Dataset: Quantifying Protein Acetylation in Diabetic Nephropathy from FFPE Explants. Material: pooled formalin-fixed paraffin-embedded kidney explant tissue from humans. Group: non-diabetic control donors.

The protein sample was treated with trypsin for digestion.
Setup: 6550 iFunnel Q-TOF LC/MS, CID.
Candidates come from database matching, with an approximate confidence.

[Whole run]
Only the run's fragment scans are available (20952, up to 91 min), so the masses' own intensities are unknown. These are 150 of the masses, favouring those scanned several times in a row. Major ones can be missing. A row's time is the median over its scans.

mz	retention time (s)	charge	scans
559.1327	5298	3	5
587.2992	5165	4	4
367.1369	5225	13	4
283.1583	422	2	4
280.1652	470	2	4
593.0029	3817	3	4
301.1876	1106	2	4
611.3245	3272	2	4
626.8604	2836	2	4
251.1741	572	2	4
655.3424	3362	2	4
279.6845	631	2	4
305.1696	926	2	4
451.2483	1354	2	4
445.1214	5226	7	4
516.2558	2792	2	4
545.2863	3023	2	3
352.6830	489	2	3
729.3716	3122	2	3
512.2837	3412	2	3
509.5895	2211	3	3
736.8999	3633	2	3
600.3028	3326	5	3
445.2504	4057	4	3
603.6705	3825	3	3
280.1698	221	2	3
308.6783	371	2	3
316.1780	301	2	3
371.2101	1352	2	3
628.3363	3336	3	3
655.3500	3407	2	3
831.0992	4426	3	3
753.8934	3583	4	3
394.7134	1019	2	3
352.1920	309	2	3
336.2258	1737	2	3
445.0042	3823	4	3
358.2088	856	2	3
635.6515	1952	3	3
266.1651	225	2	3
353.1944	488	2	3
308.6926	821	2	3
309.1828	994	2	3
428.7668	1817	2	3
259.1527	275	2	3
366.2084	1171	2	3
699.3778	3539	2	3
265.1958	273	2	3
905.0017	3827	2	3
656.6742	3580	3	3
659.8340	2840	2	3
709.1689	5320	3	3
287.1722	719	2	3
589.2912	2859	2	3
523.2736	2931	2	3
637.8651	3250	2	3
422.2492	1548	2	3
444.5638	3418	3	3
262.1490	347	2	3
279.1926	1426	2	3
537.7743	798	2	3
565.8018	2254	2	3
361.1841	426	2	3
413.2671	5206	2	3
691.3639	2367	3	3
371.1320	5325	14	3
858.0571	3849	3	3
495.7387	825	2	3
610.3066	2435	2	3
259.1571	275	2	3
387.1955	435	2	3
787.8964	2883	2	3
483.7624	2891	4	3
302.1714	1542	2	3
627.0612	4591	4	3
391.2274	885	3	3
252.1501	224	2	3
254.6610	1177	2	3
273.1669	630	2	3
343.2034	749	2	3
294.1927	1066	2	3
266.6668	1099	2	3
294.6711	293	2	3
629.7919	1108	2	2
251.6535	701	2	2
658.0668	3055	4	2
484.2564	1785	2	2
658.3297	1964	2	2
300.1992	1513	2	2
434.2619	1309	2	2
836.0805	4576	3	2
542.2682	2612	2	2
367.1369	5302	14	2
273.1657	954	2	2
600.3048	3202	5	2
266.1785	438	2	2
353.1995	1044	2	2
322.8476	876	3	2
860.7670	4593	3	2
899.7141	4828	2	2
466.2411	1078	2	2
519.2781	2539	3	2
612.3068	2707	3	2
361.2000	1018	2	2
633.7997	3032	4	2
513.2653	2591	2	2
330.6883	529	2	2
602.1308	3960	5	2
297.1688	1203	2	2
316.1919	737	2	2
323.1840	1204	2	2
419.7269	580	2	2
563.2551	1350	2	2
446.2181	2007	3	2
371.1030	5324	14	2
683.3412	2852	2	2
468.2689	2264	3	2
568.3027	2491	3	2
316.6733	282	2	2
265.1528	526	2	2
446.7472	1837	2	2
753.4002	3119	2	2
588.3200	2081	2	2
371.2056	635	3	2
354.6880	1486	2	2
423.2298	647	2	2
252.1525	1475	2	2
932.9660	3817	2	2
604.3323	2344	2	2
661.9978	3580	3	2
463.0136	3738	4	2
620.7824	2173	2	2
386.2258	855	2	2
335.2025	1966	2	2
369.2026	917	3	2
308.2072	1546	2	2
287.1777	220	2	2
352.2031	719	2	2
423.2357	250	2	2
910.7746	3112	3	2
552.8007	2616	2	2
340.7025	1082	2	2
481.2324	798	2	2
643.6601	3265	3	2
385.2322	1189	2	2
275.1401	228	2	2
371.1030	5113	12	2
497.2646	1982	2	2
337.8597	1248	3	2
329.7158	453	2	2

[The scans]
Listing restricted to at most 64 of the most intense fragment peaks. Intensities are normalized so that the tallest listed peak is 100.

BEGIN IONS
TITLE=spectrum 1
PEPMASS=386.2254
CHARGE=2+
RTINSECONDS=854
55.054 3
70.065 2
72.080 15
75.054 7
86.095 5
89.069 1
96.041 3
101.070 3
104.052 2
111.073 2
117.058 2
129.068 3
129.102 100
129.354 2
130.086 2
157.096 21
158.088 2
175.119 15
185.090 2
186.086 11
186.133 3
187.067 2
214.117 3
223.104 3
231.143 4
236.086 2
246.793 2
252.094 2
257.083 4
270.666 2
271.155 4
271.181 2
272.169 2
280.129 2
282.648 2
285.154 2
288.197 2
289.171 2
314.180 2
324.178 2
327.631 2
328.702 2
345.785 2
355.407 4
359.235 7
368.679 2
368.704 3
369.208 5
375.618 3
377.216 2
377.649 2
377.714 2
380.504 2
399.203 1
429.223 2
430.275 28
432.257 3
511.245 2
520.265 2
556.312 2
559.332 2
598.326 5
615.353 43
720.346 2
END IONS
Peptide: GVGQAAIR 0.95
Source protein: Vinculin (VCL, P18206)
Annotation: imm V = 72.080 | imm L/I = 86.095 | imm Q = 101.070 | a2 = 129.102 | b2 = 157.096 | y1-NH3 = 158.088 | y1 = 175.119 | internal GQ = 186.086 | b3 = 214.117 | y5-NH3(2+) = 271.155 | internal VGQ = 285.154 | y2 = 288.197 | y3 = 359.235 | precursor-H2O(2+) = 377.216 | precursor-NH3(2+) = 377.714 | y4 = 430.275 | y6-NH3 = 598.326 | y6 = 615.353

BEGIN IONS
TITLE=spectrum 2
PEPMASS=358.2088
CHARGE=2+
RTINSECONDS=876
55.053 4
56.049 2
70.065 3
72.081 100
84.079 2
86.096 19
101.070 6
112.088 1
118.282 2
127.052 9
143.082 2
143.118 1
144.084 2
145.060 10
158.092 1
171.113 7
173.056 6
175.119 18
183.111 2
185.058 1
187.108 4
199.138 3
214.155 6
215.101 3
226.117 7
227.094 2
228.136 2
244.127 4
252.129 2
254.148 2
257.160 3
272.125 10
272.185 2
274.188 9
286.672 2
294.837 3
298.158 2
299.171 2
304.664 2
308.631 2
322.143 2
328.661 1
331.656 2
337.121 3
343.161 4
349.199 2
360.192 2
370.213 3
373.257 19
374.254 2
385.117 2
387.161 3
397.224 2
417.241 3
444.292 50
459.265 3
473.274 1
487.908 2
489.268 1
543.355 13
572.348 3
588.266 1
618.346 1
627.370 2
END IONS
Peptide: GDVAVVR 0.99
Source protein: Trifunctional enzyme subunit alpha, mitochondrial (HADHA, P40939)
Annotation: imm V = 72.081 | imm R-NH3 = 112.088 | internal VA-CO = 143.118 | a2 = 145.060 | y1-NH3 = 158.092 | internal VA = 171.113 | b2 = 173.056 | y1 = 175.119 | internal DV-CO = 187.108 | internal DV = 215.101 | a3 = 244.127 | y2-NH3 = 257.160 | b3 = 272.125 | y5(2+) = 272.185 | y2 = 274.188 | b4 = 343.161 | precursor-H2O(2+) = 349.199 | y3 = 373.257 | y4 = 444.292 | y5 = 543.355

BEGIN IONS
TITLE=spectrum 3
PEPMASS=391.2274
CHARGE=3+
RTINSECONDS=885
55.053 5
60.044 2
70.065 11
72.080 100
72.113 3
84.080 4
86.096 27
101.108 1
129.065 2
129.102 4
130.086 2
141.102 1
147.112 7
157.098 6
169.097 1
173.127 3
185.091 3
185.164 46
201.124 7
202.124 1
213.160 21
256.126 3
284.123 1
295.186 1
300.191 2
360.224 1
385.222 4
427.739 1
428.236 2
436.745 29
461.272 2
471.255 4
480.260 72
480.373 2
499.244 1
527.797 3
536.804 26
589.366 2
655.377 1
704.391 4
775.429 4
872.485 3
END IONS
Peptide: VLSPADKTNVK 0.99
Source protein: Hemoglobin subunit alpha (HBA1, P69905) (or a close relative)
Annotation: imm S = 60.044 | imm P = 70.065 | imm V = 72.080 | imm K-NH3 = 84.080 | imm L/I = 86.096 | imm K = 101.108 | y1-H2O = 129.102 | y1-NH3 = 130.086 | internal PA-CO = 141.102 | y1 = 147.112 | internal SP-CO = 157.098 | internal PA = 169.097 | internal LS-CO = 173.127 | internal SP = 185.091 | a2 = 185.164 | internal LS = 201.124 | b2 = 213.160 | internal PAD = 284.123 | y5(2+) = 295.186 | b3 = 300.191 | y3 = 360.224 | precursor-H2O(3+) = 385.222 | y8-H2O(2+) = 427.739 | y8-NH3(2+) = 428.236 | y8(2+) = 436.745 | y4 = 461.272 | y9-H2O(2+) = 471.255 | y9(2+) = 480.260 | y10-H2O(2+) = 527.797 | y10(2+) = 536.804 | y5 = 589.366 | y6 = 704.391 | y7 = 775.429 | y8 = 872.485

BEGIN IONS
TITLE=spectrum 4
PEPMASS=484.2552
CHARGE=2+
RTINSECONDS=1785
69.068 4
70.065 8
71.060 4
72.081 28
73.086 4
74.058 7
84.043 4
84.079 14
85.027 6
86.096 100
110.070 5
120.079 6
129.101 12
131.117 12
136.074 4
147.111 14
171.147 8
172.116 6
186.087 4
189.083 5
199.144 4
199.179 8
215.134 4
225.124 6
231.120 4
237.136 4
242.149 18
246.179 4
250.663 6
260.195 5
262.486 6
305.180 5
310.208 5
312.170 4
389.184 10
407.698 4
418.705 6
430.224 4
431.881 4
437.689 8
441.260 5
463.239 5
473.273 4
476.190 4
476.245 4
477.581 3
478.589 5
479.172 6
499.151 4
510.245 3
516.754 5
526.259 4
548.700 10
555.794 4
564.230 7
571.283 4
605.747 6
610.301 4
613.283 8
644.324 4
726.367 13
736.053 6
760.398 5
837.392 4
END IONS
Peptide: IQLSDYTK 0.98
Source protein: Dipeptidyl peptidase 4 (DPP4, P27487)
Annotation: imm L/I = 86.096 | y1-H2O = 129.101 | imm Y = 136.074 | y1 = 147.111 | b2-NH3 = 225.124 | b2 = 242.149 | y7-H2O(2+) = 418.705 | y4 = 526.259 | y5 = 613.283 | y6 = 726.367 | y7-NH3 = 837.392

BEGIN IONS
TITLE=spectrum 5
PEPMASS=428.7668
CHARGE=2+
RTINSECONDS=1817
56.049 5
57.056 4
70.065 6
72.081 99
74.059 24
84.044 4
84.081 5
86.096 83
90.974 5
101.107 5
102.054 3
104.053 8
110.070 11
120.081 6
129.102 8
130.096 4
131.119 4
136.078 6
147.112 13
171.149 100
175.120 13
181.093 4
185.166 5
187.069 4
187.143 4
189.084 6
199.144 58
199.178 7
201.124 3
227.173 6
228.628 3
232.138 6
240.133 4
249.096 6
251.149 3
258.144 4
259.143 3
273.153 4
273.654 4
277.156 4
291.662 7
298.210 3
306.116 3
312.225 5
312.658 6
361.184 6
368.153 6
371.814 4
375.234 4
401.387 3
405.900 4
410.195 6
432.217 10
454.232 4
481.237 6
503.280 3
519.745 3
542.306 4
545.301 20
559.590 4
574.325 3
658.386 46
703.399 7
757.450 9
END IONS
Peptide: VVLLAEGR 0.99
Source protein: S-adenosylhomocysteine hydrolase-like protein 1 (AHCYL1, O43865)
Annotation: imm V = 72.081 | imm E-H2O = 84.044 | imm L/I = 86.096 | imm E = 102.054 | a2 = 171.149 | y1 = 175.120 | internal EG = 187.069 | b2 = 199.144 | internal LL-CO = 199.178 | internal LL = 227.173 | y2 = 232.138 | y5(2+) = 273.153 | internal LLA = 298.210 | b3 = 312.225 | y3 = 361.184 | y4 = 432.217 | y5 = 545.301 | y6 = 658.386 | y7 = 757.450

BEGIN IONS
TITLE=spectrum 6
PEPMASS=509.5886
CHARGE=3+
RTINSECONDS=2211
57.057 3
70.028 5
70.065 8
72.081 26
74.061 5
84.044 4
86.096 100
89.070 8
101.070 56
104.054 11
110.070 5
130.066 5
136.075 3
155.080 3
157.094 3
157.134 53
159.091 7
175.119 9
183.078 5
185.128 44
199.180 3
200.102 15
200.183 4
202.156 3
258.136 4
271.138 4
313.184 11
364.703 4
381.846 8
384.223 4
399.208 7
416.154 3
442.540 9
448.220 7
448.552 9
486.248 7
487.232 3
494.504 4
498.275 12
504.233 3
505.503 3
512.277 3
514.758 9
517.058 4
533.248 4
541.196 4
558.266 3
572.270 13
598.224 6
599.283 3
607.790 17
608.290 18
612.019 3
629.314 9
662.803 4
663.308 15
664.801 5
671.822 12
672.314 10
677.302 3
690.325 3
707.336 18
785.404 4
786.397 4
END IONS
Peptide: LAQAN(deam)GWGVMVSHR 0.99
Source protein: Alpha-enolase (ENO1, P06733)
Annotation: imm V = 72.081 | imm Q-NH3 = 84.044 | imm L/I = 86.096 | imm Q = 101.070 | imm M = 104.054 | imm H = 110.070 | a2 = 157.134 | imm W = 159.091 | y1 = 175.119 | b2 = 185.128 | internal AQ = 200.102 | internal AQA = 271.138 | b3 = 313.184 | y6(2+) = 364.703 | b4 = 384.223 | y3 = 399.208 | internal N(deam)GWG = 416.154 | y8(2+) = 486.248 | y4 = 498.275 | y9(2+) = 514.758 | y10(2+) = 572.270 | y11-NH3(2+) = 599.283 | y11(2+) = 607.790 | y11(2+) iso1 = 608.290 | y5 = 629.314 | y12-H2O(2+) = 662.803 | y12-NH3(2+) = 663.308 | y12(2+) = 671.822 | y13(2+) = 707.336 | y7 = 785.404

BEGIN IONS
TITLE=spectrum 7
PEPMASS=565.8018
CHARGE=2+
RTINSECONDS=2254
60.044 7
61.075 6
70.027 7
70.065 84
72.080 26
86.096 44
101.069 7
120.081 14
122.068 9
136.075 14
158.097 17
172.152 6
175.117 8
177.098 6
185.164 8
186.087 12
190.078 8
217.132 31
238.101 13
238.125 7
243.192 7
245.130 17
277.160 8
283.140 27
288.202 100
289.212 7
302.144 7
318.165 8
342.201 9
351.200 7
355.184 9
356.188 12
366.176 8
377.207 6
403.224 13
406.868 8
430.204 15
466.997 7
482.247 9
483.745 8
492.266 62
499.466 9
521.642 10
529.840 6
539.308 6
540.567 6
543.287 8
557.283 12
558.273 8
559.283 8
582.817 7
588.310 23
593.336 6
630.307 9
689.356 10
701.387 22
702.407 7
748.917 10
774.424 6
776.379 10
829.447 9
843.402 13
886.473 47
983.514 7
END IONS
Peptide: FPGQLNADLR 0.99
Source protein: Tubulin beta chain (TUBB, P07437) (or a close relative)
Annotation: imm P = 70.065 | imm L/I = 86.096 | imm Q = 101.069 | imm F = 120.081 | y1 = 175.117 | internal GQ = 186.087 | a2 = 217.132 | b2 = 245.130 | internal PGQ = 283.140 | y2 = 288.202 | b3 = 302.144 | y6-H2O(2+) = 342.201 | y6(2+) = 351.200 | internal QLN = 356.188 | y3 = 403.224 | b4 = 430.204 | y9-NH3(2+) = 483.745 | y9(2+) = 492.266 | b5 = 543.287 | precursor-NH3(2+) = 557.283 | y5 = 588.310 | y6 = 701.387 | y7 = 829.447 | b8 = 843.402 | y8 = 886.473 | y9 = 983.514

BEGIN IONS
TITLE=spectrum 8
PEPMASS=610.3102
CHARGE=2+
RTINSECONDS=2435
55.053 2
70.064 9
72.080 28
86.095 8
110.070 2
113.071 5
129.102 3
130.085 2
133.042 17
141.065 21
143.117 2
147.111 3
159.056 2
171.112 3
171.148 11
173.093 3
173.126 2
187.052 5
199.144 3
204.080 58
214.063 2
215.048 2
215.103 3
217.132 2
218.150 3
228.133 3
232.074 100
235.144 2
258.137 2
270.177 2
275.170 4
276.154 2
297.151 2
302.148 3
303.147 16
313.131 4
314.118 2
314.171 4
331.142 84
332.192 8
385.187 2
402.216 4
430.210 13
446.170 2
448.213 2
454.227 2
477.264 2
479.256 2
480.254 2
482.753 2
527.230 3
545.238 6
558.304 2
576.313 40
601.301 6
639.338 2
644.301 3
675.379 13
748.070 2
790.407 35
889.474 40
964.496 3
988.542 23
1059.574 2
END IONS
Peptide: C(cam)AVVDVPFGGAK 0.99
Source protein: Glutamate dehydrogenase 1, mitochondrial (GLUD1, P00367) (or a close relative)
Annotation: imm P = 70.064 | imm V = 72.080 | y1-H2O = 129.102 | y1-NH3 = 130.085 | a1 = 133.042 | internal AV-CO = 143.117 | y1 = 147.111 | internal AV = 171.112 | internal VV-CO = 171.148 | internal VV = 199.144 | a2 = 204.080 | b2-H2O = 214.063 | internal VD = 215.103 | y2 = 218.150 | b2 = 232.074 | y3 = 275.170 | internal PFG = 302.148 | a3 = 303.147 | b3-H2O = 313.131 | internal VVD = 314.171 | b3 = 331.142 | y4 = 332.192 | a4 = 402.216 | b4 = 430.210 | y5 = 479.256 | b5-H2O = 527.230 | b5 = 545.238 | y6 = 576.313 | precursor-H2O(2+) = 601.301 | b6 = 644.301 | y7 = 675.379 | y8 = 790.407 | y9 = 889.474 | y10 = 988.542 | y11 = 1059.574

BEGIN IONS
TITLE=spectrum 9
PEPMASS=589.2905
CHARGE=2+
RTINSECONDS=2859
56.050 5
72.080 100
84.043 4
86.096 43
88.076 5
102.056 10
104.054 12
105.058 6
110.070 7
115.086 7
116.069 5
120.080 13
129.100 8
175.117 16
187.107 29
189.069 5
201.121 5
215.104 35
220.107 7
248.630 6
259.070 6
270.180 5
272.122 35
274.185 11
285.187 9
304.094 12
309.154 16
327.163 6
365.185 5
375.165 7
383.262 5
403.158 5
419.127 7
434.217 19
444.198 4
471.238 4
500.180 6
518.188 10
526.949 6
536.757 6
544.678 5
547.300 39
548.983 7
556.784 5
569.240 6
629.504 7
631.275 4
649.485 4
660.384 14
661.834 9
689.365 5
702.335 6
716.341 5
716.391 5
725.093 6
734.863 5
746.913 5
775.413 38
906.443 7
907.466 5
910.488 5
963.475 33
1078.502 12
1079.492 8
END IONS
Peptide: VDGMDILC(cam)VR 0.99
Source protein: Pyruvate dehydrogenase E1 component subunit alpha, somatic form, mitochondrial (PDHA1, P08559)
Annotation: imm V = 72.080 | imm L/I = 86.096 | imm M = 104.054 | y1 = 175.117 | a2 = 187.107 | internal GM = 189.069 | b2 = 215.104 | b3 = 272.122 | y2 = 274.185 | internal DGM = 304.094 | b4 = 403.158 | y3 = 434.217 | b5-H2O = 500.180 | b5 = 518.188 | y4 = 547.300 | b6 = 631.275 | y5 = 660.384 | y6 = 775.413 | y7 = 906.443 | y8 = 963.475 | y9 = 1078.502

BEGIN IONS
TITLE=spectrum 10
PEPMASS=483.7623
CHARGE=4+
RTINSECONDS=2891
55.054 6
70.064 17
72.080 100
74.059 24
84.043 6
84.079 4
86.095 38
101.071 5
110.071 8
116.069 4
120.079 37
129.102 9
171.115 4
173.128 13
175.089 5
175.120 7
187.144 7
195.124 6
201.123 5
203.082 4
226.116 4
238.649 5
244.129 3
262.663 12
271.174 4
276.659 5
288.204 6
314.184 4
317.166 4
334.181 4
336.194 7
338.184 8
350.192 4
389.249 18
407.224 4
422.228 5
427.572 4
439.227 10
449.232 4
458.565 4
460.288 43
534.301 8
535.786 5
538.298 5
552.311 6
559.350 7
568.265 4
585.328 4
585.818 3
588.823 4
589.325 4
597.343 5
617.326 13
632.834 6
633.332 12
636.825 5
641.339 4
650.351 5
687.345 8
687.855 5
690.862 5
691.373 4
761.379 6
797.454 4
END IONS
Peptide: SLHTLFGDKLC(cam)TVATLR 0.99
Source protein: Albumin (ALB, P02768)
Annotation: imm V = 72.080 | imm T = 74.059 | imm L/I = 86.095 | imm H = 110.071 | imm F = 120.079 | a2 = 173.128 | y1 = 175.120 | b2 = 201.123 | internal DK = 244.129 | y2-NH3 = 271.174 | b5(2+) = 276.659 | y2 = 288.204 | b3 = 338.184 | b6(2+) = 350.192 | y3 = 389.249 | b4 = 439.227 | b12(3+) = 458.565 | y4 = 460.288 | b5-H2O = 534.301 | b5 = 552.311 | y5 = 559.350 | y10(2+) = 588.823 | y10(2+) iso1 = 589.325 | y11(2+) = 617.326 | b11(2+) = 636.825 | b12(2+) = 687.345 | y12(2+) = 690.862

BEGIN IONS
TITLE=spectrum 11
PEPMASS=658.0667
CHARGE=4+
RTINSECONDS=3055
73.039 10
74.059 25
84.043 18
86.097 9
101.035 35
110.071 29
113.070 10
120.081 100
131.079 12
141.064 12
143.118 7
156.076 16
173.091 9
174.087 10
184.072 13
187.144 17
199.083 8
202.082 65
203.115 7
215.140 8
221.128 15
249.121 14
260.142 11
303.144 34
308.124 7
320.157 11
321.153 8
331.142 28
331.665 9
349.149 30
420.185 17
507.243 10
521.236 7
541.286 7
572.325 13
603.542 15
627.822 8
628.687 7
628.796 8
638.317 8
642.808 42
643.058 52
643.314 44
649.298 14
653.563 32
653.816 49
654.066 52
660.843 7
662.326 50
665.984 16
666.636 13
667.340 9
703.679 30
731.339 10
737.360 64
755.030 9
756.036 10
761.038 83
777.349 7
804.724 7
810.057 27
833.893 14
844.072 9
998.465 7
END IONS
Peptide: GTFSQLSELHC(cam)DKLHVDPENFR 0.90
Source protein: Hemoglobin subunit delta (HBD, P02042) (or a close relative)
Annotation: imm T = 74.059 | imm E-H2O = 84.043 | imm L/I = 86.097 | imm H = 110.071 | imm F = 120.081 | a2 = 131.079 | b2-H2O = 141.064 | y5(2+) = 331.665 | y8(2+) = 507.243 | b5 = 521.236 | y10(2+) = 627.822 | precursor-H2O(4+) = 653.563 | precursor-NH3(4+) = 653.816 | precursor-NH3(4+) iso1 = 654.066 | y5 = 662.326 | y16(3+) = 665.984 | y17(3+) = 703.679 | y6 = 777.349 | y13(2+) = 833.893 | y16(2+) = 998.465

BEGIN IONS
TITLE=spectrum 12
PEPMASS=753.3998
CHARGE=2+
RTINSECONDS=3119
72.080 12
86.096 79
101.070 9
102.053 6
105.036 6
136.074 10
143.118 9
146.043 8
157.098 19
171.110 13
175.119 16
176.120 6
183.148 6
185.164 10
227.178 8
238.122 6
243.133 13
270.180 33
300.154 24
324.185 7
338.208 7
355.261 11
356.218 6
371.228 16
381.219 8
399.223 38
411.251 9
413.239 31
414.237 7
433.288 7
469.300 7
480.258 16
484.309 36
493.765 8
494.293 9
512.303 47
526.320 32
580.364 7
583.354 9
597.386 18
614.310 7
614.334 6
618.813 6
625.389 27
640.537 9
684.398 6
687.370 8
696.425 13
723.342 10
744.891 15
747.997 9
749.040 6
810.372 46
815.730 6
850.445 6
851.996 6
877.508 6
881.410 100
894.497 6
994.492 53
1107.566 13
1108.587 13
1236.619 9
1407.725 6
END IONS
Peptide: VGLELIASENFASR 0.99
Source protein: Serine hydroxymethyltransferase, cytosolic (SHMT1, P34896)
Annotation: imm V = 72.080 | imm L/I = 86.096 | b2 = 157.098 | y1 = 175.119 | internal LE = 243.133 | b3 = 270.180 | internal GLE = 300.154 | internal LEL-H2O = 338.208 | internal LEL = 356.218 | a4 = 371.228 | b4 = 399.223 | internal GLEL = 413.239 | internal LELI = 469.300 | y4 = 480.258 | a5 = 484.309 | b5-H2O = 494.293 | b5 = 512.303 | y11(2+) = 618.813 | b6 = 625.389 | b7 = 696.425 | y6 = 723.342 | precursor-NH3(2+) = 744.891 | y7 = 810.372 | y8 = 881.410 | b9-H2O = 894.497 | y9 = 994.492 | y10 = 1107.566 | y11 = 1236.619

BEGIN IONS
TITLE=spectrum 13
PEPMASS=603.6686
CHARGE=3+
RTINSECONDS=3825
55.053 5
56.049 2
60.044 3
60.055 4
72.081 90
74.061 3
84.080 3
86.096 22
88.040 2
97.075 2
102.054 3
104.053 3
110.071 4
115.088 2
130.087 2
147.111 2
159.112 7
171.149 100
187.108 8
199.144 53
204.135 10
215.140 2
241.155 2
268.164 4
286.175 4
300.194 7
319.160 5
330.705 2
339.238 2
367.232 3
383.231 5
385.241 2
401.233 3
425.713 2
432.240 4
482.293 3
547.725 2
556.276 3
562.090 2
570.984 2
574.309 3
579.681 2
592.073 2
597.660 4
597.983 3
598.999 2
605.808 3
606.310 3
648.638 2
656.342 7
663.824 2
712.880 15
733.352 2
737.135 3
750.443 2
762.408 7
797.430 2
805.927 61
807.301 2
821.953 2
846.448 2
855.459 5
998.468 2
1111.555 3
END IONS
Peptide: VVSVLTVLHQDWLN(deam)GK 0.99
Source protein: Immunoglobulin gamma-1 heavy chain (P0DOX5) (or a close relative)
Annotation: imm S = 60.044 | imm V = 72.081 | y1(2+) = 74.061 | imm K-NH3 = 84.080 | imm L/I = 86.096 | imm D = 88.040 | imm H = 110.071 | y1-NH3 = 130.087 | y1 = 147.111 | a2 = 171.149 | y2-NH3 = 187.108 | b2 = 199.144 | y2 = 204.135 | internal LT = 215.140 | b3-H2O = 268.164 | b3 = 286.175 | y3 = 319.160 | b4-H2O = 367.232 | b4 = 385.241 | y4 = 432.240 | y9(2+) = 556.276 | precursor-H2O(3+) = 597.660 | precursor-NH3(3+) = 597.983 | y10(2+) = 605.808 | y10(2+) iso1 = 606.310 | y11(2+) = 656.342 | y12(2+) = 712.880 | y6 = 733.352 | y13(2+) = 762.408 | y14-NH3(2+) = 797.430 | y14(2+) = 805.927 | y15-H2O(2+) = 846.448 | y15(2+) = 855.459 | y8 = 998.468 | y9 = 1111.555

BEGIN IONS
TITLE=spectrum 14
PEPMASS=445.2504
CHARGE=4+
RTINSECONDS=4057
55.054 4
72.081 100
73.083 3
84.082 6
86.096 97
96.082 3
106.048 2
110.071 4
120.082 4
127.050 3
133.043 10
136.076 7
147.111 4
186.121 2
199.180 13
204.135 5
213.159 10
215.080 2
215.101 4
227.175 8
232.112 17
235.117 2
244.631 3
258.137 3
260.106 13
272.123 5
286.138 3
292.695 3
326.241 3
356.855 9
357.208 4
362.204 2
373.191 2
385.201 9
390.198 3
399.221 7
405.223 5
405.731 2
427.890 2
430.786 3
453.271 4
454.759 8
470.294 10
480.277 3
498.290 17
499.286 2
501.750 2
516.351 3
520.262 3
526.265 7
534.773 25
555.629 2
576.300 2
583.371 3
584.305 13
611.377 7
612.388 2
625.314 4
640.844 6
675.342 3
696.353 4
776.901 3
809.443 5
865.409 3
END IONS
Peptide: LLGN(deam)VLVC(cam)VLAHHFGK 0.95
Source protein: Hemoglobin subunit beta (HBB, P68871) (or a close relative)
Annotation: imm V = 72.081 | imm V iso1 = 73.083 | imm K-NH3 = 84.082 | imm L/I = 86.096 | imm H = 110.071 | imm F = 120.082 | imm C(cam) = 133.043 | y1 = 147.111 | a2 = 199.180 | y2 = 204.135 | internal VL = 213.159 | internal N(deam)V = 215.101 | b2 = 227.175 | internal VC(cam)-CO = 232.112 | y4(2+) = 244.631 | internal VC(cam) = 260.106 | internal GN(deam)V = 272.123 | internal LGN(deam) = 286.138 | y9(3+) = 356.855 | internal LVC(cam) = 373.191 | b4 = 399.221 | y7(2+) = 405.223 | y8(2+) = 454.759 | a5 = 470.294 | b5-H2O = 480.277 | b5 = 498.290 | y9-NH3(2+) = 526.265 | y9(2+) = 534.773 | y15(3+) = 555.629 | y10(2+) = 584.305 | b6 = 611.377 | y5 = 625.314 | y11(2+) = 640.844 | y6 = 696.353 | y7 = 809.443

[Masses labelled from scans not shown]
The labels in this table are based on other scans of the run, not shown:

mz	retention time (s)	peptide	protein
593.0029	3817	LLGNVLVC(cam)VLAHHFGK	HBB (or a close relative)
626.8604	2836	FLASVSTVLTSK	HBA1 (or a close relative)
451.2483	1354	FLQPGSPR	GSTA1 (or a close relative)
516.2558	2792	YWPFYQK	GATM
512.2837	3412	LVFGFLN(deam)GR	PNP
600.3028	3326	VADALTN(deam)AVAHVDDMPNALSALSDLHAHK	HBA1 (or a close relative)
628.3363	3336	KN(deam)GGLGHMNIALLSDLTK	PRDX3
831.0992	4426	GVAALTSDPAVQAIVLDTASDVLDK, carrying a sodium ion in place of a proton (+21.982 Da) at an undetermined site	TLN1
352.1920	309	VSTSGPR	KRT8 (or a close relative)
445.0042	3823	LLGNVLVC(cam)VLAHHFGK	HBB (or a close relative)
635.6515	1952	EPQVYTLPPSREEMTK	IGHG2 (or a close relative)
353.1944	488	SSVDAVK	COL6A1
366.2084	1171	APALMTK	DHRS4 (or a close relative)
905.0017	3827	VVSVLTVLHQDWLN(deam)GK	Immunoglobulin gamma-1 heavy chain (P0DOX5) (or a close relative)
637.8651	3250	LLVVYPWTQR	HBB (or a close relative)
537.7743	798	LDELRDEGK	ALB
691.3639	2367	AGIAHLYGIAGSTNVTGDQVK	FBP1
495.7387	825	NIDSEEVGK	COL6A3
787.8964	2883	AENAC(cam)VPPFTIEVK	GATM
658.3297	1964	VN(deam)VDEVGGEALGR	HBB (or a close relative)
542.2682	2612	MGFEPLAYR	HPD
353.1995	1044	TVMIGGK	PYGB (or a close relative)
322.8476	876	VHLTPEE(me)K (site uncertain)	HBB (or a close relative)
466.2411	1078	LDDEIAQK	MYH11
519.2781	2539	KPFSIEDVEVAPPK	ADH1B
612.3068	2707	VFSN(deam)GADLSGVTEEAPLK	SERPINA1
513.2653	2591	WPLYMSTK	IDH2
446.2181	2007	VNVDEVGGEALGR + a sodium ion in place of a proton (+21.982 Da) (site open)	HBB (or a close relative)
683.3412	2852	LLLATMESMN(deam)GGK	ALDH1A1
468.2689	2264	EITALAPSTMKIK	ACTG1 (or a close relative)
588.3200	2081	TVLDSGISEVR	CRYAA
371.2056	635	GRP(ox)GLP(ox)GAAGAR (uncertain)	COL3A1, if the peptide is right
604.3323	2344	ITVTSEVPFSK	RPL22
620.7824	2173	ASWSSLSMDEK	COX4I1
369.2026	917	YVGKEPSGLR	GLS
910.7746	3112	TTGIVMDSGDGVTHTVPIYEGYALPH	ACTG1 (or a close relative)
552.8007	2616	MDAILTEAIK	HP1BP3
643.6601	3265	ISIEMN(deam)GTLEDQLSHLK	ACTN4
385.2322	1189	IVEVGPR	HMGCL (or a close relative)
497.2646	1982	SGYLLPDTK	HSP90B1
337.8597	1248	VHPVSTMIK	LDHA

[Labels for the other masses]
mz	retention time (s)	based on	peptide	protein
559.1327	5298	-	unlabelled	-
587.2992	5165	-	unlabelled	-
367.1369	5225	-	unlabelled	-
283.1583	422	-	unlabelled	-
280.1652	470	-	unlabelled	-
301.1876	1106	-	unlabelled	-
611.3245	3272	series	likely a PEG-type polymer or detergent, one of a series 44.026 Da apart in neutral mass	-
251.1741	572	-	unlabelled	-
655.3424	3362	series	likely a PEG-type polymer or detergent, one of a series 44.026 Da apart in neutral mass	-
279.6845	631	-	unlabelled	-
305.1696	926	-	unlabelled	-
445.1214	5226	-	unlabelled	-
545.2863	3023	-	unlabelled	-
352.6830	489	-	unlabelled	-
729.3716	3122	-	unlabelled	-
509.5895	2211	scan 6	LAQAN(deam)GWGVMVSHR	ENO1
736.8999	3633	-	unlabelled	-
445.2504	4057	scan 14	LLGN(deam)VLVC(cam)VLAHHFGK	HBB (or a close relative)
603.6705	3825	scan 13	VVSVLTVLHQDWLN(deam)GK	Immunoglobulin gamma-1 heavy chain (P0DOX5) (or a close relative)
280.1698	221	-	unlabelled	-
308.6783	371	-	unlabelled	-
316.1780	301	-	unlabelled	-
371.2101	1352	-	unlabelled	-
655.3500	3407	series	likely a PEG-type polymer or detergent, one of a series 44.026 Da apart in neutral mass	-
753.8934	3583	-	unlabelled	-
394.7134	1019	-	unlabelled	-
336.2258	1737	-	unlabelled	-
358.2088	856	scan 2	GDVAVVR	HADHA
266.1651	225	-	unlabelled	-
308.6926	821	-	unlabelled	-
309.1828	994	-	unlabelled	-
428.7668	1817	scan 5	VVLLAEGR	AHCYL1
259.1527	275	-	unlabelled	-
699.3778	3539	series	likely a PEG-type polymer or detergent, one of a series 44.026 Da apart in neutral mass	-
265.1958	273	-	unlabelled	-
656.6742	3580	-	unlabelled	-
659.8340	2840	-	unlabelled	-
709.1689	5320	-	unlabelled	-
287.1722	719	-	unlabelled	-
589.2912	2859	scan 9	VDGMDILC(cam)VR	PDHA1
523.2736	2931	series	likely a PEG-type polymer or detergent, one of a series 44.026 Da apart in neutral mass	-
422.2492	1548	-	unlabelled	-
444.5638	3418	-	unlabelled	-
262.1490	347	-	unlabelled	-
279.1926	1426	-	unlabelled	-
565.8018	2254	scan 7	FPGQLNADLR	TUBB (or a close relative)
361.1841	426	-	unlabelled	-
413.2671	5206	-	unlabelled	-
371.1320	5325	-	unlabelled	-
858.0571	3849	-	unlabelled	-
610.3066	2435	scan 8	C(cam)AVVDVPFGGAK	GLUD1 (or a close relative)
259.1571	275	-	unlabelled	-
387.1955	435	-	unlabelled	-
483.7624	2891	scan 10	SLHTLFGDKLC(cam)TVATLR	ALB
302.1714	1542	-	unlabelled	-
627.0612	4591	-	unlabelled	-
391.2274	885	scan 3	VLSPADKTNVK	HBA1 (or a close relative)
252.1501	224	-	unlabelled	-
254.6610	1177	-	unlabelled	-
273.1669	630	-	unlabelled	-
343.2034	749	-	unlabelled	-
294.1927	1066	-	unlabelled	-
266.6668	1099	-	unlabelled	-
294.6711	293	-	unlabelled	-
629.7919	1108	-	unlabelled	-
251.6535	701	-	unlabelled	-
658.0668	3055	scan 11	GTFSQLSELHC(cam)DKLHVDPENFR	HBD (or a close relative)
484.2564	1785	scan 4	IQLSDYTK	DPP4
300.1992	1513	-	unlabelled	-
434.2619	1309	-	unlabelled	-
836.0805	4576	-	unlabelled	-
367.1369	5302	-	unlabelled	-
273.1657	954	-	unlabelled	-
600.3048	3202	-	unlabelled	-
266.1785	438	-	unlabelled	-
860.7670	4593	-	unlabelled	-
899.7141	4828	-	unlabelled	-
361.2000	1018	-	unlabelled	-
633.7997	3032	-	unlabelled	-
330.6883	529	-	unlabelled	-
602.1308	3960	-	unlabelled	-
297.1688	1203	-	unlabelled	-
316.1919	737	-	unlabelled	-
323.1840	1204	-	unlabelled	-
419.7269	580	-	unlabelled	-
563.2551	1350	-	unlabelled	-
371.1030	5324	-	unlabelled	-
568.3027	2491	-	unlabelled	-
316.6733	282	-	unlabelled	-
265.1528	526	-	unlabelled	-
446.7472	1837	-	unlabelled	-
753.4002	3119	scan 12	VGLELIASENFASR	SHMT1
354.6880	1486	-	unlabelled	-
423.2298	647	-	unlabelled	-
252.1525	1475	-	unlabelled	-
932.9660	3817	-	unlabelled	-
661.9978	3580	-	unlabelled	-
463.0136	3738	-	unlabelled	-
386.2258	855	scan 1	GVGQAAIR	VCL
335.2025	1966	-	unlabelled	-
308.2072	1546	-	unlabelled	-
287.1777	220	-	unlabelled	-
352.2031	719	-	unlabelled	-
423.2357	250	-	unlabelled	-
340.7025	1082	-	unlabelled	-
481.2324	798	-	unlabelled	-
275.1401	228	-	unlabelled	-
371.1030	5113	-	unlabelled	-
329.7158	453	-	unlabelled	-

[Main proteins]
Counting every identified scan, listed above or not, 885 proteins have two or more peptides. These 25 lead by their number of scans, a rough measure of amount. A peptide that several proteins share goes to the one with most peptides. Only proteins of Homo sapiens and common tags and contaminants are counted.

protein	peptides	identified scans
Albumin (ALB, P02768)	97	267
Hemoglobin subunit beta (HBB, P68871)	46	161
Hemoglobin subunit alpha (HBA1, P69905)	36	137
Actin, cytoplasmic 2 (ACTG1, P63261) (or a close relative)	37	92
Basement membrane-specific heparan sulfate proteoglycan core protein (HSPG2, P98160)	62	77
Myosin-9 (MYH9, P35579)	61	75
Collagen alpha-3(VI) chain (COL6A3, P12111)	64	74
Glyceraldehyde-3-phosphate dehydrogenase (GAPDH, P04406)	40	71
ATP synthase F(1) complex subunit alpha, mitochondrial (ATP5F1A, P25705)	38	69
ATP synthase F(1) complex subunit beta, mitochondrial (ATP5F1B, P06576)	35	65
Filamin-A (FLNA, P21333)	55	62
Glycine amidinotransferase, mitochondrial (GATM, P50440)	33	61
Fructose-bisphosphate aldolase B (ALDOB, P05062)	29	59
Vimentin (VIM, P08670)	44	58
Alpha-enolase (ENO1, P06733)	33	58
Alpha-1-antitrypsin (SERPINA1, P01009)	33	57
Alpha-actinin-4 (ACTN4, O43707)	44	56
Complement C3 (C3, P01024)	48	55
Low-density lipoprotein receptor-related protein 2 (LRP2, P98164)	49	53
Sodium/potassium-transporting ATPase subunit alpha-1 (ATP1A1, P05023)	36	51
Clathrin heavy chain 1 (CLTC, Q00610)	45	50
60 kDa heat shock protein, mitochondrial (HSPD1, P10809)	36	50
Phosphoenolpyruvate carboxykinase [GTP], mitochondrial (PCK2, Q16822)	34	50
Aminoacylase-1 (ACY1, Q03154)	27	49
Immunoglobulin gamma-1 heavy chain (P0DOX5)	19	48

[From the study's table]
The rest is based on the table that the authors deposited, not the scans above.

== Proteins in formalin-fixed non-diseased human kidney tissue (1 to 138 of 832) ==

Formalin-fixed, paraffin-embedded kidney tissue from donors without kidney disease was deparaffinized, its formalin cross-links were reversed, and the extracted proteins were digested and measured by label-free mass spectrometry. These samples were the reference group in a study of diabetic kidney disease.

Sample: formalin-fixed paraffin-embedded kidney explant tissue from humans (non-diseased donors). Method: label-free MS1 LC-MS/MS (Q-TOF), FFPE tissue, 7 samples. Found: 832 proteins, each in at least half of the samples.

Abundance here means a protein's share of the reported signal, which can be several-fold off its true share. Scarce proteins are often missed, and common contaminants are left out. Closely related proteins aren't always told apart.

{"gene": "ALB", "accession": "P02768", "description": "Albumin", "abundance (%)": 11}
{"gene": "HBB", "accession": "P68871", "description": "Hemoglobin subunit beta", "abundance (%)": 9.5}
{"gene": "HBA1", "accession": "P69905", "description": "Hemoglobin subunit alpha", "abundance (%)": 8}
{"gene": "ACTA2", "accession": "P62736", "description": "Actin, aortic smooth muscle", "abundance (%)": 3.6}
{"gene": "GAPDH", "accession": "P04406", "description": "Glyceraldehyde-3-phosphate dehydrogenase", "abundance (%)": 1.3}
{"gene": "ACTB", "accession": "P60709", "description": "Actin, cytoplasmic 1", "abundance (%)": 1.1}
{"gene": "ATP5F1B", "accession": "P06576", "description": "ATP synthase F(1) complex subunit beta, mitochondrial", "abundance (%)": 1.1}
{"gene": "GATM", "accession": "P50440", "description": "Glycine amidinotransferase, mitochondrial", "abundance (%)": 0.94}
{"gene": "H4C1", "accession": "P62805", "description": "Histone H4", "abundance (%)": 0.91}
{"gene": "ATP5F1A", "accession": "P25705", "description": "ATP synthase F(1) complex subunit alpha, mitochondrial", "abundance (%)": 0.91}
{"gene": "H2BC1", "accession": "Q96A08", "description": "Histone H2B type 1-A", "abundance (%)": 0.85}
{"gene": "ACAT1", "accession": "P24752", "description": "Acetyl-CoA acetyltransferase, mitochondrial", "abundance (%)": 0.81}
{"gene": "ENO1", "accession": "P06733", "description": "Alpha-enolase", "abundance (%)": 0.78}
{"gene": "ALDOB", "accession": "P05062", "description": "Fructose-bisphosphate aldolase B", "abundance (%)": 0.77}
{"gene": "IGHG1", "accession": "P01857", "description": "Immunoglobulin heavy constant gamma 1", "abundance (%)": 0.7}
{"gene": "ALDH6A1", "accession": "Q02252", "description": "Methylmalonate-semialdehyde/malonate-semialdehyde dehydrogenase [acylating], mitochondrial", "abundance (%)": 0.68}
{"gene": "HSPG2", "accession": "P98160", "description": "Basement membrane-specific heparan sulfate proteoglycan core protein", "abundance (%)": 0.65}
{"gene": "ACY1", "accession": "Q03154", "description": "Aminoacylase-1", "abundance (%)": 0.64}
{"gene": "LDHB", "accession": "P07195", "description": "L-lactate dehydrogenase B chain", "abundance (%)": 0.64}
{"gene": "H2AC1", "accession": "Q96QV6", "description": "Histone H2A type 1-A", "abundance (%)": 0.64}
{"gene": "ASS1", "accession": "P00966", "description": "Argininosuccinate synthase", "abundance (%)": 0.61}
{"gene": "SERPINA1", "accession": "P01009", "description": "Alpha-1-antitrypsin", "abundance (%)": 0.6}
{"gene": "TUBA1A", "accession": "Q71U36", "description": "Tubulin alpha-1A chain", "abundance (%)": 0.56}
{"gene": "IDH2", "accession": "P48735", "description": "Isocitrate dehydrogenase [NADP], mitochondrial", "abundance (%)": 0.53}
{"gene": "VIM", "accession": "P08670", "description": "Vimentin", "abundance (%)": 0.52}
{"gene": "C3", "accession": "P01024", "description": "Complement C3", "abundance (%)": 0.51}
{"gene": "HSPD1", "accession": "P10809", "description": "60 kDa heat shock protein, mitochondrial", "abundance (%)": 0.51}
{"gene": "PEBP1", "accession": "P30086", "description": "Phosphatidylethanolamine-binding protein 1", "abundance (%)": 0.49}
{"gene": "COL6A3", "accession": "P12111", "description": "Collagen alpha-3(VI) chain", "abundance (%)": 0.47}
{"gene": "PKM", "accession": "P14618", "description": "Pyruvate kinase PKM", "abundance (%)": 0.47}
{"gene": "ACAA2", "accession": "P42765", "description": "3-ketoacyl-CoA thiolase, mitochondrial", "abundance (%)": 0.45}
{"gene": "GLUD1", "accession": "P00367", "description": "Glutamate dehydrogenase 1, mitochondrial", "abundance (%)": 0.44}
{"gene": "GSTA1", "accession": "P08263", "description": "Glutathione S-transferase A1", "abundance (%)": 0.44}
{"gene": "EEF1A1", "accession": "P68104", "description": "Elongation factor 1-alpha 1", "abundance (%)": 0.42}
{"gene": "H2BC3", "accession": "P33778", "description": "Histone H2B type 1-B", "abundance (%)": 0.42}
{"gene": "ACTR1A", "accession": "P61163", "description": "Alpha-centractin", "abundance (%)": 0.4}
{"gene": "FLNA", "accession": "P21333", "description": "Filamin-A", "abundance (%)": 0.4}
{"gene": "BHMT", "accession": "Q93088", "description": "Betaine--homocysteine S-methyltransferase 1", "abundance (%)": 0.38}
{"gene": "TUBB2A", "accession": "Q13885", "description": "Tubulin beta-2A chain", "abundance (%)": 0.35}
{"gene": "ALDH4A1", "accession": "P30038", "description": "Delta-1-pyrroline-5-carboxylate dehydrogenase, mitochondrial", "abundance (%)": 0.35}
{"gene": "ACO2", "accession": "Q99798", "description": "Aconitate hydratase, mitochondrial", "abundance (%)": 0.32}
{"gene": "ANPEP", "accession": "P15144", "description": "Aminopeptidase N", "abundance (%)": 0.31}
{"gene": "ATP1A1", "accession": "P05023", "description": "Sodium/potassium-transporting ATPase subunit alpha-1", "abundance (%)": 0.31}
{"gene": "PCK2", "accession": "Q16822", "description": "Phosphoenolpyruvate carboxykinase [GTP], mitochondrial", "abundance (%)": 0.31}
{"gene": "PGK1", "accession": "P00558", "description": "Phosphoglycerate kinase 1", "abundance (%)": 0.31}
{"gene": "APOA1", "accession": "P02647", "description": "Apolipoprotein A-I", "abundance (%)": 0.3}
{"gene": "KRT18", "accession": "P05783", "description": "Keratin, type I cytoskeletal 18", "abundance (%)": 0.29}
{"gene": "MYH9", "accession": "P35579", "description": "Myosin-9", "abundance (%)": 0.29}
{"gene": "CRYAB", "accession": "P02511", "description": "Alpha-crystallin B chain", "abundance (%)": 0.28}
{"gene": "LMNA", "accession": "P02545", "description": "Prelamin-A/C", "abundance (%)": 0.28}
{"gene": "TPI1", "accession": "P60174", "description": "Triosephosphate isomerase", "abundance (%)": 0.28}
{"gene": "KRT8", "accession": "P05787", "description": "Keratin, type II cytoskeletal 8", "abundance (%)": 0.28}
{"gene": "ACSM2A", "accession": "Q08AH3", "description": "Acyl-coenzyme A synthetase ACSM2A, mitochondrial", "abundance (%)": 0.28}
{"gene": "CCT2", "accession": "P78371", "description": "T-complex protein 1 subunit beta", "abundance (%)": 0.28}
{"gene": "MDH2", "accession": "P40926", "description": "Malate dehydrogenase, mitochondrial", "abundance (%)": 0.28}
{"gene": "HSPA9", "accession": "P38646", "description": "Stress-70 protein, mitochondrial", "abundance (%)": 0.28}
{"gene": "PRDX1", "accession": "Q06830", "description": "Peroxiredoxin-1", "abundance (%)": 0.27}
{"gene": "CRYZ", "accession": "Q08257", "description": "Quinone oxidoreductase", "abundance (%)": 0.27}
{"gene": "SLC25A4", "accession": "P12235", "description": "ADP/ATP translocase 1", "abundance (%)": 0.27}
{"gene": "H2AC4", "accession": "P04908", "description": "Histone H2A type 1-B/E", "abundance (%)": 0.27}
{"gene": "PCK1", "accession": "P35558", "description": "Phosphoenolpyruvate carboxykinase, cytosolic [GTP]", "abundance (%)": 0.27}
{"gene": "TF", "accession": "P02787", "description": "Serotransferrin", "abundance (%)": 0.27}
{"gene": "ALDH2", "accession": "P05091", "description": "Aldehyde dehydrogenase, mitochondrial", "abundance (%)": 0.26}
{"gene": "ECHS1", "accession": "P30084", "description": "Enoyl-CoA hydratase, mitochondrial", "abundance (%)": 0.26}
{"gene": "EZR", "accession": "P15311", "description": "Ezrin", "abundance (%)": 0.25}
{"gene": "ALDH1A1", "accession": "P00352", "description": "Aldehyde dehydrogenase 1A1", "abundance (%)": 0.25}
{"gene": "HSPB1", "accession": "P04792", "description": "Heat shock protein beta-1", "abundance (%)": 0.24}
{"gene": "ALDOA", "accession": "P04075", "description": "Fructose-bisphosphate aldolase A", "abundance (%)": 0.23}
{"gene": "HSPE1", "accession": "P61604", "description": "10 kDa heat shock protein, mitochondrial", "abundance (%)": 0.23}
{"gene": "PFKL", "accession": "P17858", "description": "ATP-dependent 6-phosphofructokinase, liver type", "abundance (%)": 0.23}
{"gene": "AKR1A1", "accession": "P14550", "description": "Aldo-keto reductase family 1 member A1", "abundance (%)": 0.23}
{"gene": "LDHA", "accession": "P00338", "description": "L-lactate dehydrogenase A chain", "abundance (%)": 0.23}
{"gene": "HBD", "accession": "P02042", "description": "Hemoglobin subunit delta", "abundance (%)": 0.23}
{"gene": "ACTN1", "accession": "P12814", "description": "Alpha-actinin-1", "abundance (%)": 0.23}
{"gene": "AGMAT", "accession": "Q9BSE5", "description": "Guanidino acid hydrolase, mitochondrial", "abundance (%)": 0.23}
{"gene": "TAGLN", "accession": "Q01995", "description": "Transgelin", "abundance (%)": 0.22}
{"gene": "HNRNPAB", "accession": "Q99729", "description": "Heterogeneous nuclear ribonucleoprotein A/B", "abundance (%)": 0.22}
{"gene": "CLTC", "accession": "Q00610", "description": "Clathrin heavy chain 1", "abundance (%)": 0.22}
{"gene": "TLN1", "accession": "Q9Y490", "description": "Talin-1", "abundance (%)": 0.22}
{"gene": "TUBB4B", "accession": "P68371", "description": "Tubulin beta-4B chain", "abundance (%)": 0.22}
{"gene": "CNDP2", "accession": "Q96KP4", "description": "Cytosolic non-specific dipeptidase", "abundance (%)": 0.22}
{"gene": "TUFM", "accession": "P49411", "description": "Elongation factor Tu, mitochondrial", "abundance (%)": 0.21}
{"gene": "AIFM1", "accession": "O95831", "description": "Apoptosis-inducing factor 1, mitochondrial", "abundance (%)": 0.21}
{"gene": "PPIA", "accession": "P62937", "description": "Peptidyl-prolyl cis-trans isomerase A", "abundance (%)": 0.21}
{"gene": "TPM1", "accession": "P09493", "description": "Tropomyosin alpha-1 chain", "abundance (%)": 0.21}
{"gene": "COL6A1", "accession": "P12109", "description": "Collagen alpha-1(VI) chain", "abundance (%)": 0.2}
{"gene": "UBA52", "accession": "P62987", "description": "Ubiquitin-ribosomal protein eL40 fusion protein", "abundance (%)": 0.2}
{"gene": "PRDX6", "accession": "P30041", "description": "Peroxiredoxin-6", "abundance (%)": 0.19}
{"gene": "PRDX2", "accession": "P32119", "description": "Peroxiredoxin-2", "abundance (%)": 0.19}
{"gene": "HADHB", "accession": "P55084", "description": "Trifunctional enzyme subunit beta, mitochondrial", "abundance (%)": 0.19}
{"gene": "ACTN4", "accession": "O43707", "description": "Alpha-actinin-4", "abundance (%)": 0.19}
{"gene": "ANXA5", "accession": "P08758", "description": "Annexin A5", "abundance (%)": 0.18}
{"gene": "HADHA", "accession": "P40939", "description": "Trifunctional enzyme subunit alpha, mitochondrial", "abundance (%)": 0.18}
{"gene": "NHERF1", "accession": "O14745", "description": "Na(+)/H(+) exchange regulatory cofactor NHE-RF1", "abundance (%)": 0.18}
{"gene": "CBR1", "accession": "P16152", "description": "Carbonyl reductase [NADPH] 1", "abundance (%)": 0.18}
{"gene": "FGA", "accession": "P02671", "description": "Fibrinogen alpha chain", "abundance (%)": 0.18}
{"gene": "IGKC", "accession": "P01834", "description": "Immunoglobulin kappa constant", "abundance (%)": 0.18}
{"gene": "C11orf54", "accession": "Q9H0W9", "description": "Ester hydrolase C11orf54", "abundance (%)": 0.18}
{"gene": "FTL", "accession": "P02792", "description": "Ferritin light chain", "abundance (%)": 0.17}
{"gene": "ACADM", "accession": "P11310", "description": "Medium-chain specific acyl-CoA dehydrogenase, mitochondrial", "abundance (%)": 0.17}
{"gene": "ANXA2", "accession": "P07355", "description": "Annexin A2", "abundance (%)": 0.16}
{"gene": "AK4", "accession": "P27144", "description": "Adenylate kinase 4, mitochondrial", "abundance (%)": 0.16}
{"gene": "ECH1", "accession": "Q13011", "description": "Delta(3,5)-Delta(2,4)-dienoyl-CoA isomerase, mitochondrial", "abundance (%)": 0.16}
{"gene": "FBP1", "accession": "P09467", "description": "Fructose-1,6-bisphosphatase 1", "abundance (%)": 0.16}
{"gene": "LRP2", "accession": "P98164", "description": "Low-density lipoprotein receptor-related protein 2", "abundance (%)": 0.16}
{"gene": "CA2", "accession": "P00918", "description": "Carbonic anhydrase 2", "abundance (%)": 0.16}
{"gene": "COL4A2", "accession": "P08572", "description": "Collagen alpha-2(IV) chain", "abundance (%)": 0.16}
{"gene": "MYH10", "accession": "P35580", "description": "Myosin-10", "abundance (%)": 0.15}
{"gene": "EHHADH", "accession": "Q08426", "description": "Peroxisomal bifunctional enzyme", "abundance (%)": 0.15}
{"gene": "CMBL", "accession": "Q96DG6", "description": "Carboxymethylenebutenolidase homolog", "abundance (%)": 0.15}
{"gene": "FGG", "accession": "P02679", "description": "Fibrinogen gamma chain", "abundance (%)": 0.15}
{"gene": "IDH1", "accession": "O75874", "description": "Isocitrate dehydrogenase [NADP] cytoplasmic", "abundance (%)": 0.15}
{"gene": "GSTP1", "accession": "P09211", "description": "Glutathione S-transferase P", "abundance (%)": 0.15}
{"gene": "DCXR", "accession": "Q7Z4W1", "description": "L-xylulose reductase", "abundance (%)": 0.15}
{"gene": "COL4A1", "accession": "P02462", "description": "Collagen alpha-1(IV) chain", "abundance (%)": 0.15}
{"gene": "GLYAT", "accession": "Q6IB77", "description": "Glycine N-acyltransferase", "abundance (%)": 0.15}
{"gene": "PRDX3", "accession": "P30048", "description": "Thioredoxin-dependent peroxide reductase, mitochondrial", "abundance (%)": 0.15}
{"gene": "MT-CO2", "accession": "P00403", "description": "Cytochrome c oxidase subunit 2", "abundance (%)": 0.14}
{"gene": "MIF", "accession": "P14174", "description": "Macrophage migration inhibitory factor", "abundance (%)": 0.14}
{"gene": "CAT", "accession": "P04040", "description": "Catalase", "abundance (%)": 0.14}
{"gene": "PARK7", "accession": "Q99497", "description": "Parkinson disease protein 7", "abundance (%)": 0.14}
{"gene": "ALDH9A1", "accession": "P49189", "description": "4-trimethylaminobutyraldehyde dehydrogenase", "abundance (%)": 0.14}
{"gene": "CA1", "accession": "P00915", "description": "Carbonic anhydrase 1", "abundance (%)": 0.14}
{"gene": "SHMT1", "accession": "P34896", "description": "Serine hydroxymethyltransferase, cytosolic", "abundance (%)": 0.14}
{"gene": "GPI", "accession": "P06744", "description": "Glucose-6-phosphate isomerase", "abundance (%)": 0.14}
{"gene": "H1-2", "accession": "P16403", "description": "Histone H1.2", "abundance (%)": 0.14}
{"gene": "SOD1", "accession": "P00441", "description": "Superoxide dismutase [Cu-Zn]", "abundance (%)": 0.13}
{"gene": "SPTBN1", "accession": "Q01082", "description": "Spectrin beta chain, non-erythrocytic 1", "abundance (%)": 0.13}
{"gene": "CTNNA1", "accession": "P35221", "description": "Catenin alpha-1", "abundance (%)": 0.13}
{"gene": "GOT2", "accession": "P00505", "description": "Aspartate aminotransferase, mitochondrial", "abundance (%)": 0.13}
{"gene": "SUCLG2", "accession": "Q96I99", "description": "Succinate--CoA ligase [GDP-forming] subunit beta, mitochondrial", "abundance (%)": 0.13}
{"gene": "HADH", "accession": "Q16836", "description": "Hydroxyacyl-coenzyme A dehydrogenase, mitochondrial", "abundance (%)": 0.13}
{"gene": "SHMT2", "accession": "P34897", "description": "Serine hydroxymethyltransferase, mitochondrial", "abundance (%)": 0.13}
{"gene": "ETFB", "accession": "P38117", "description": "Electron transfer flavoprotein subunit beta", "abundance (%)": 0.13}
{"gene": "TUBA1B", "accession": "P68363", "description": "Tubulin alpha-1B chain", "abundance (%)": 0.13}
{"gene": "UQCRC2", "accession": "P22695", "description": "Cytochrome b-c1 complex subunit 2, mitochondrial", "abundance (%)": 0.13}
{"gene": "ATP5PO", "accession": "P48047", "description": "ATP synthase peripheral stalk subunit OSCP, mitochondrial", "abundance (%)": 0.13}
{"gene": "AKR1B1", "accession": "P15121", "description": "Aldo-keto reductase family 1 member B1", "abundance (%)": 0.13}

Blood proteins, chiefly albumin and haemoglobin, rank at the top, which is expected in a richly perfused organ like the kidney. Below them come proximal tubule metabolic enzymes such as glycine amidinotransferase (GATM), aldolase B, aminoacylase-1, argininosuccinate synthase and betaine–homocysteine methyltransferase, along with many mitochondrial proteins. Several actin and histone entries likely share peptides with their common forms, so their isoform assignments are uncertain.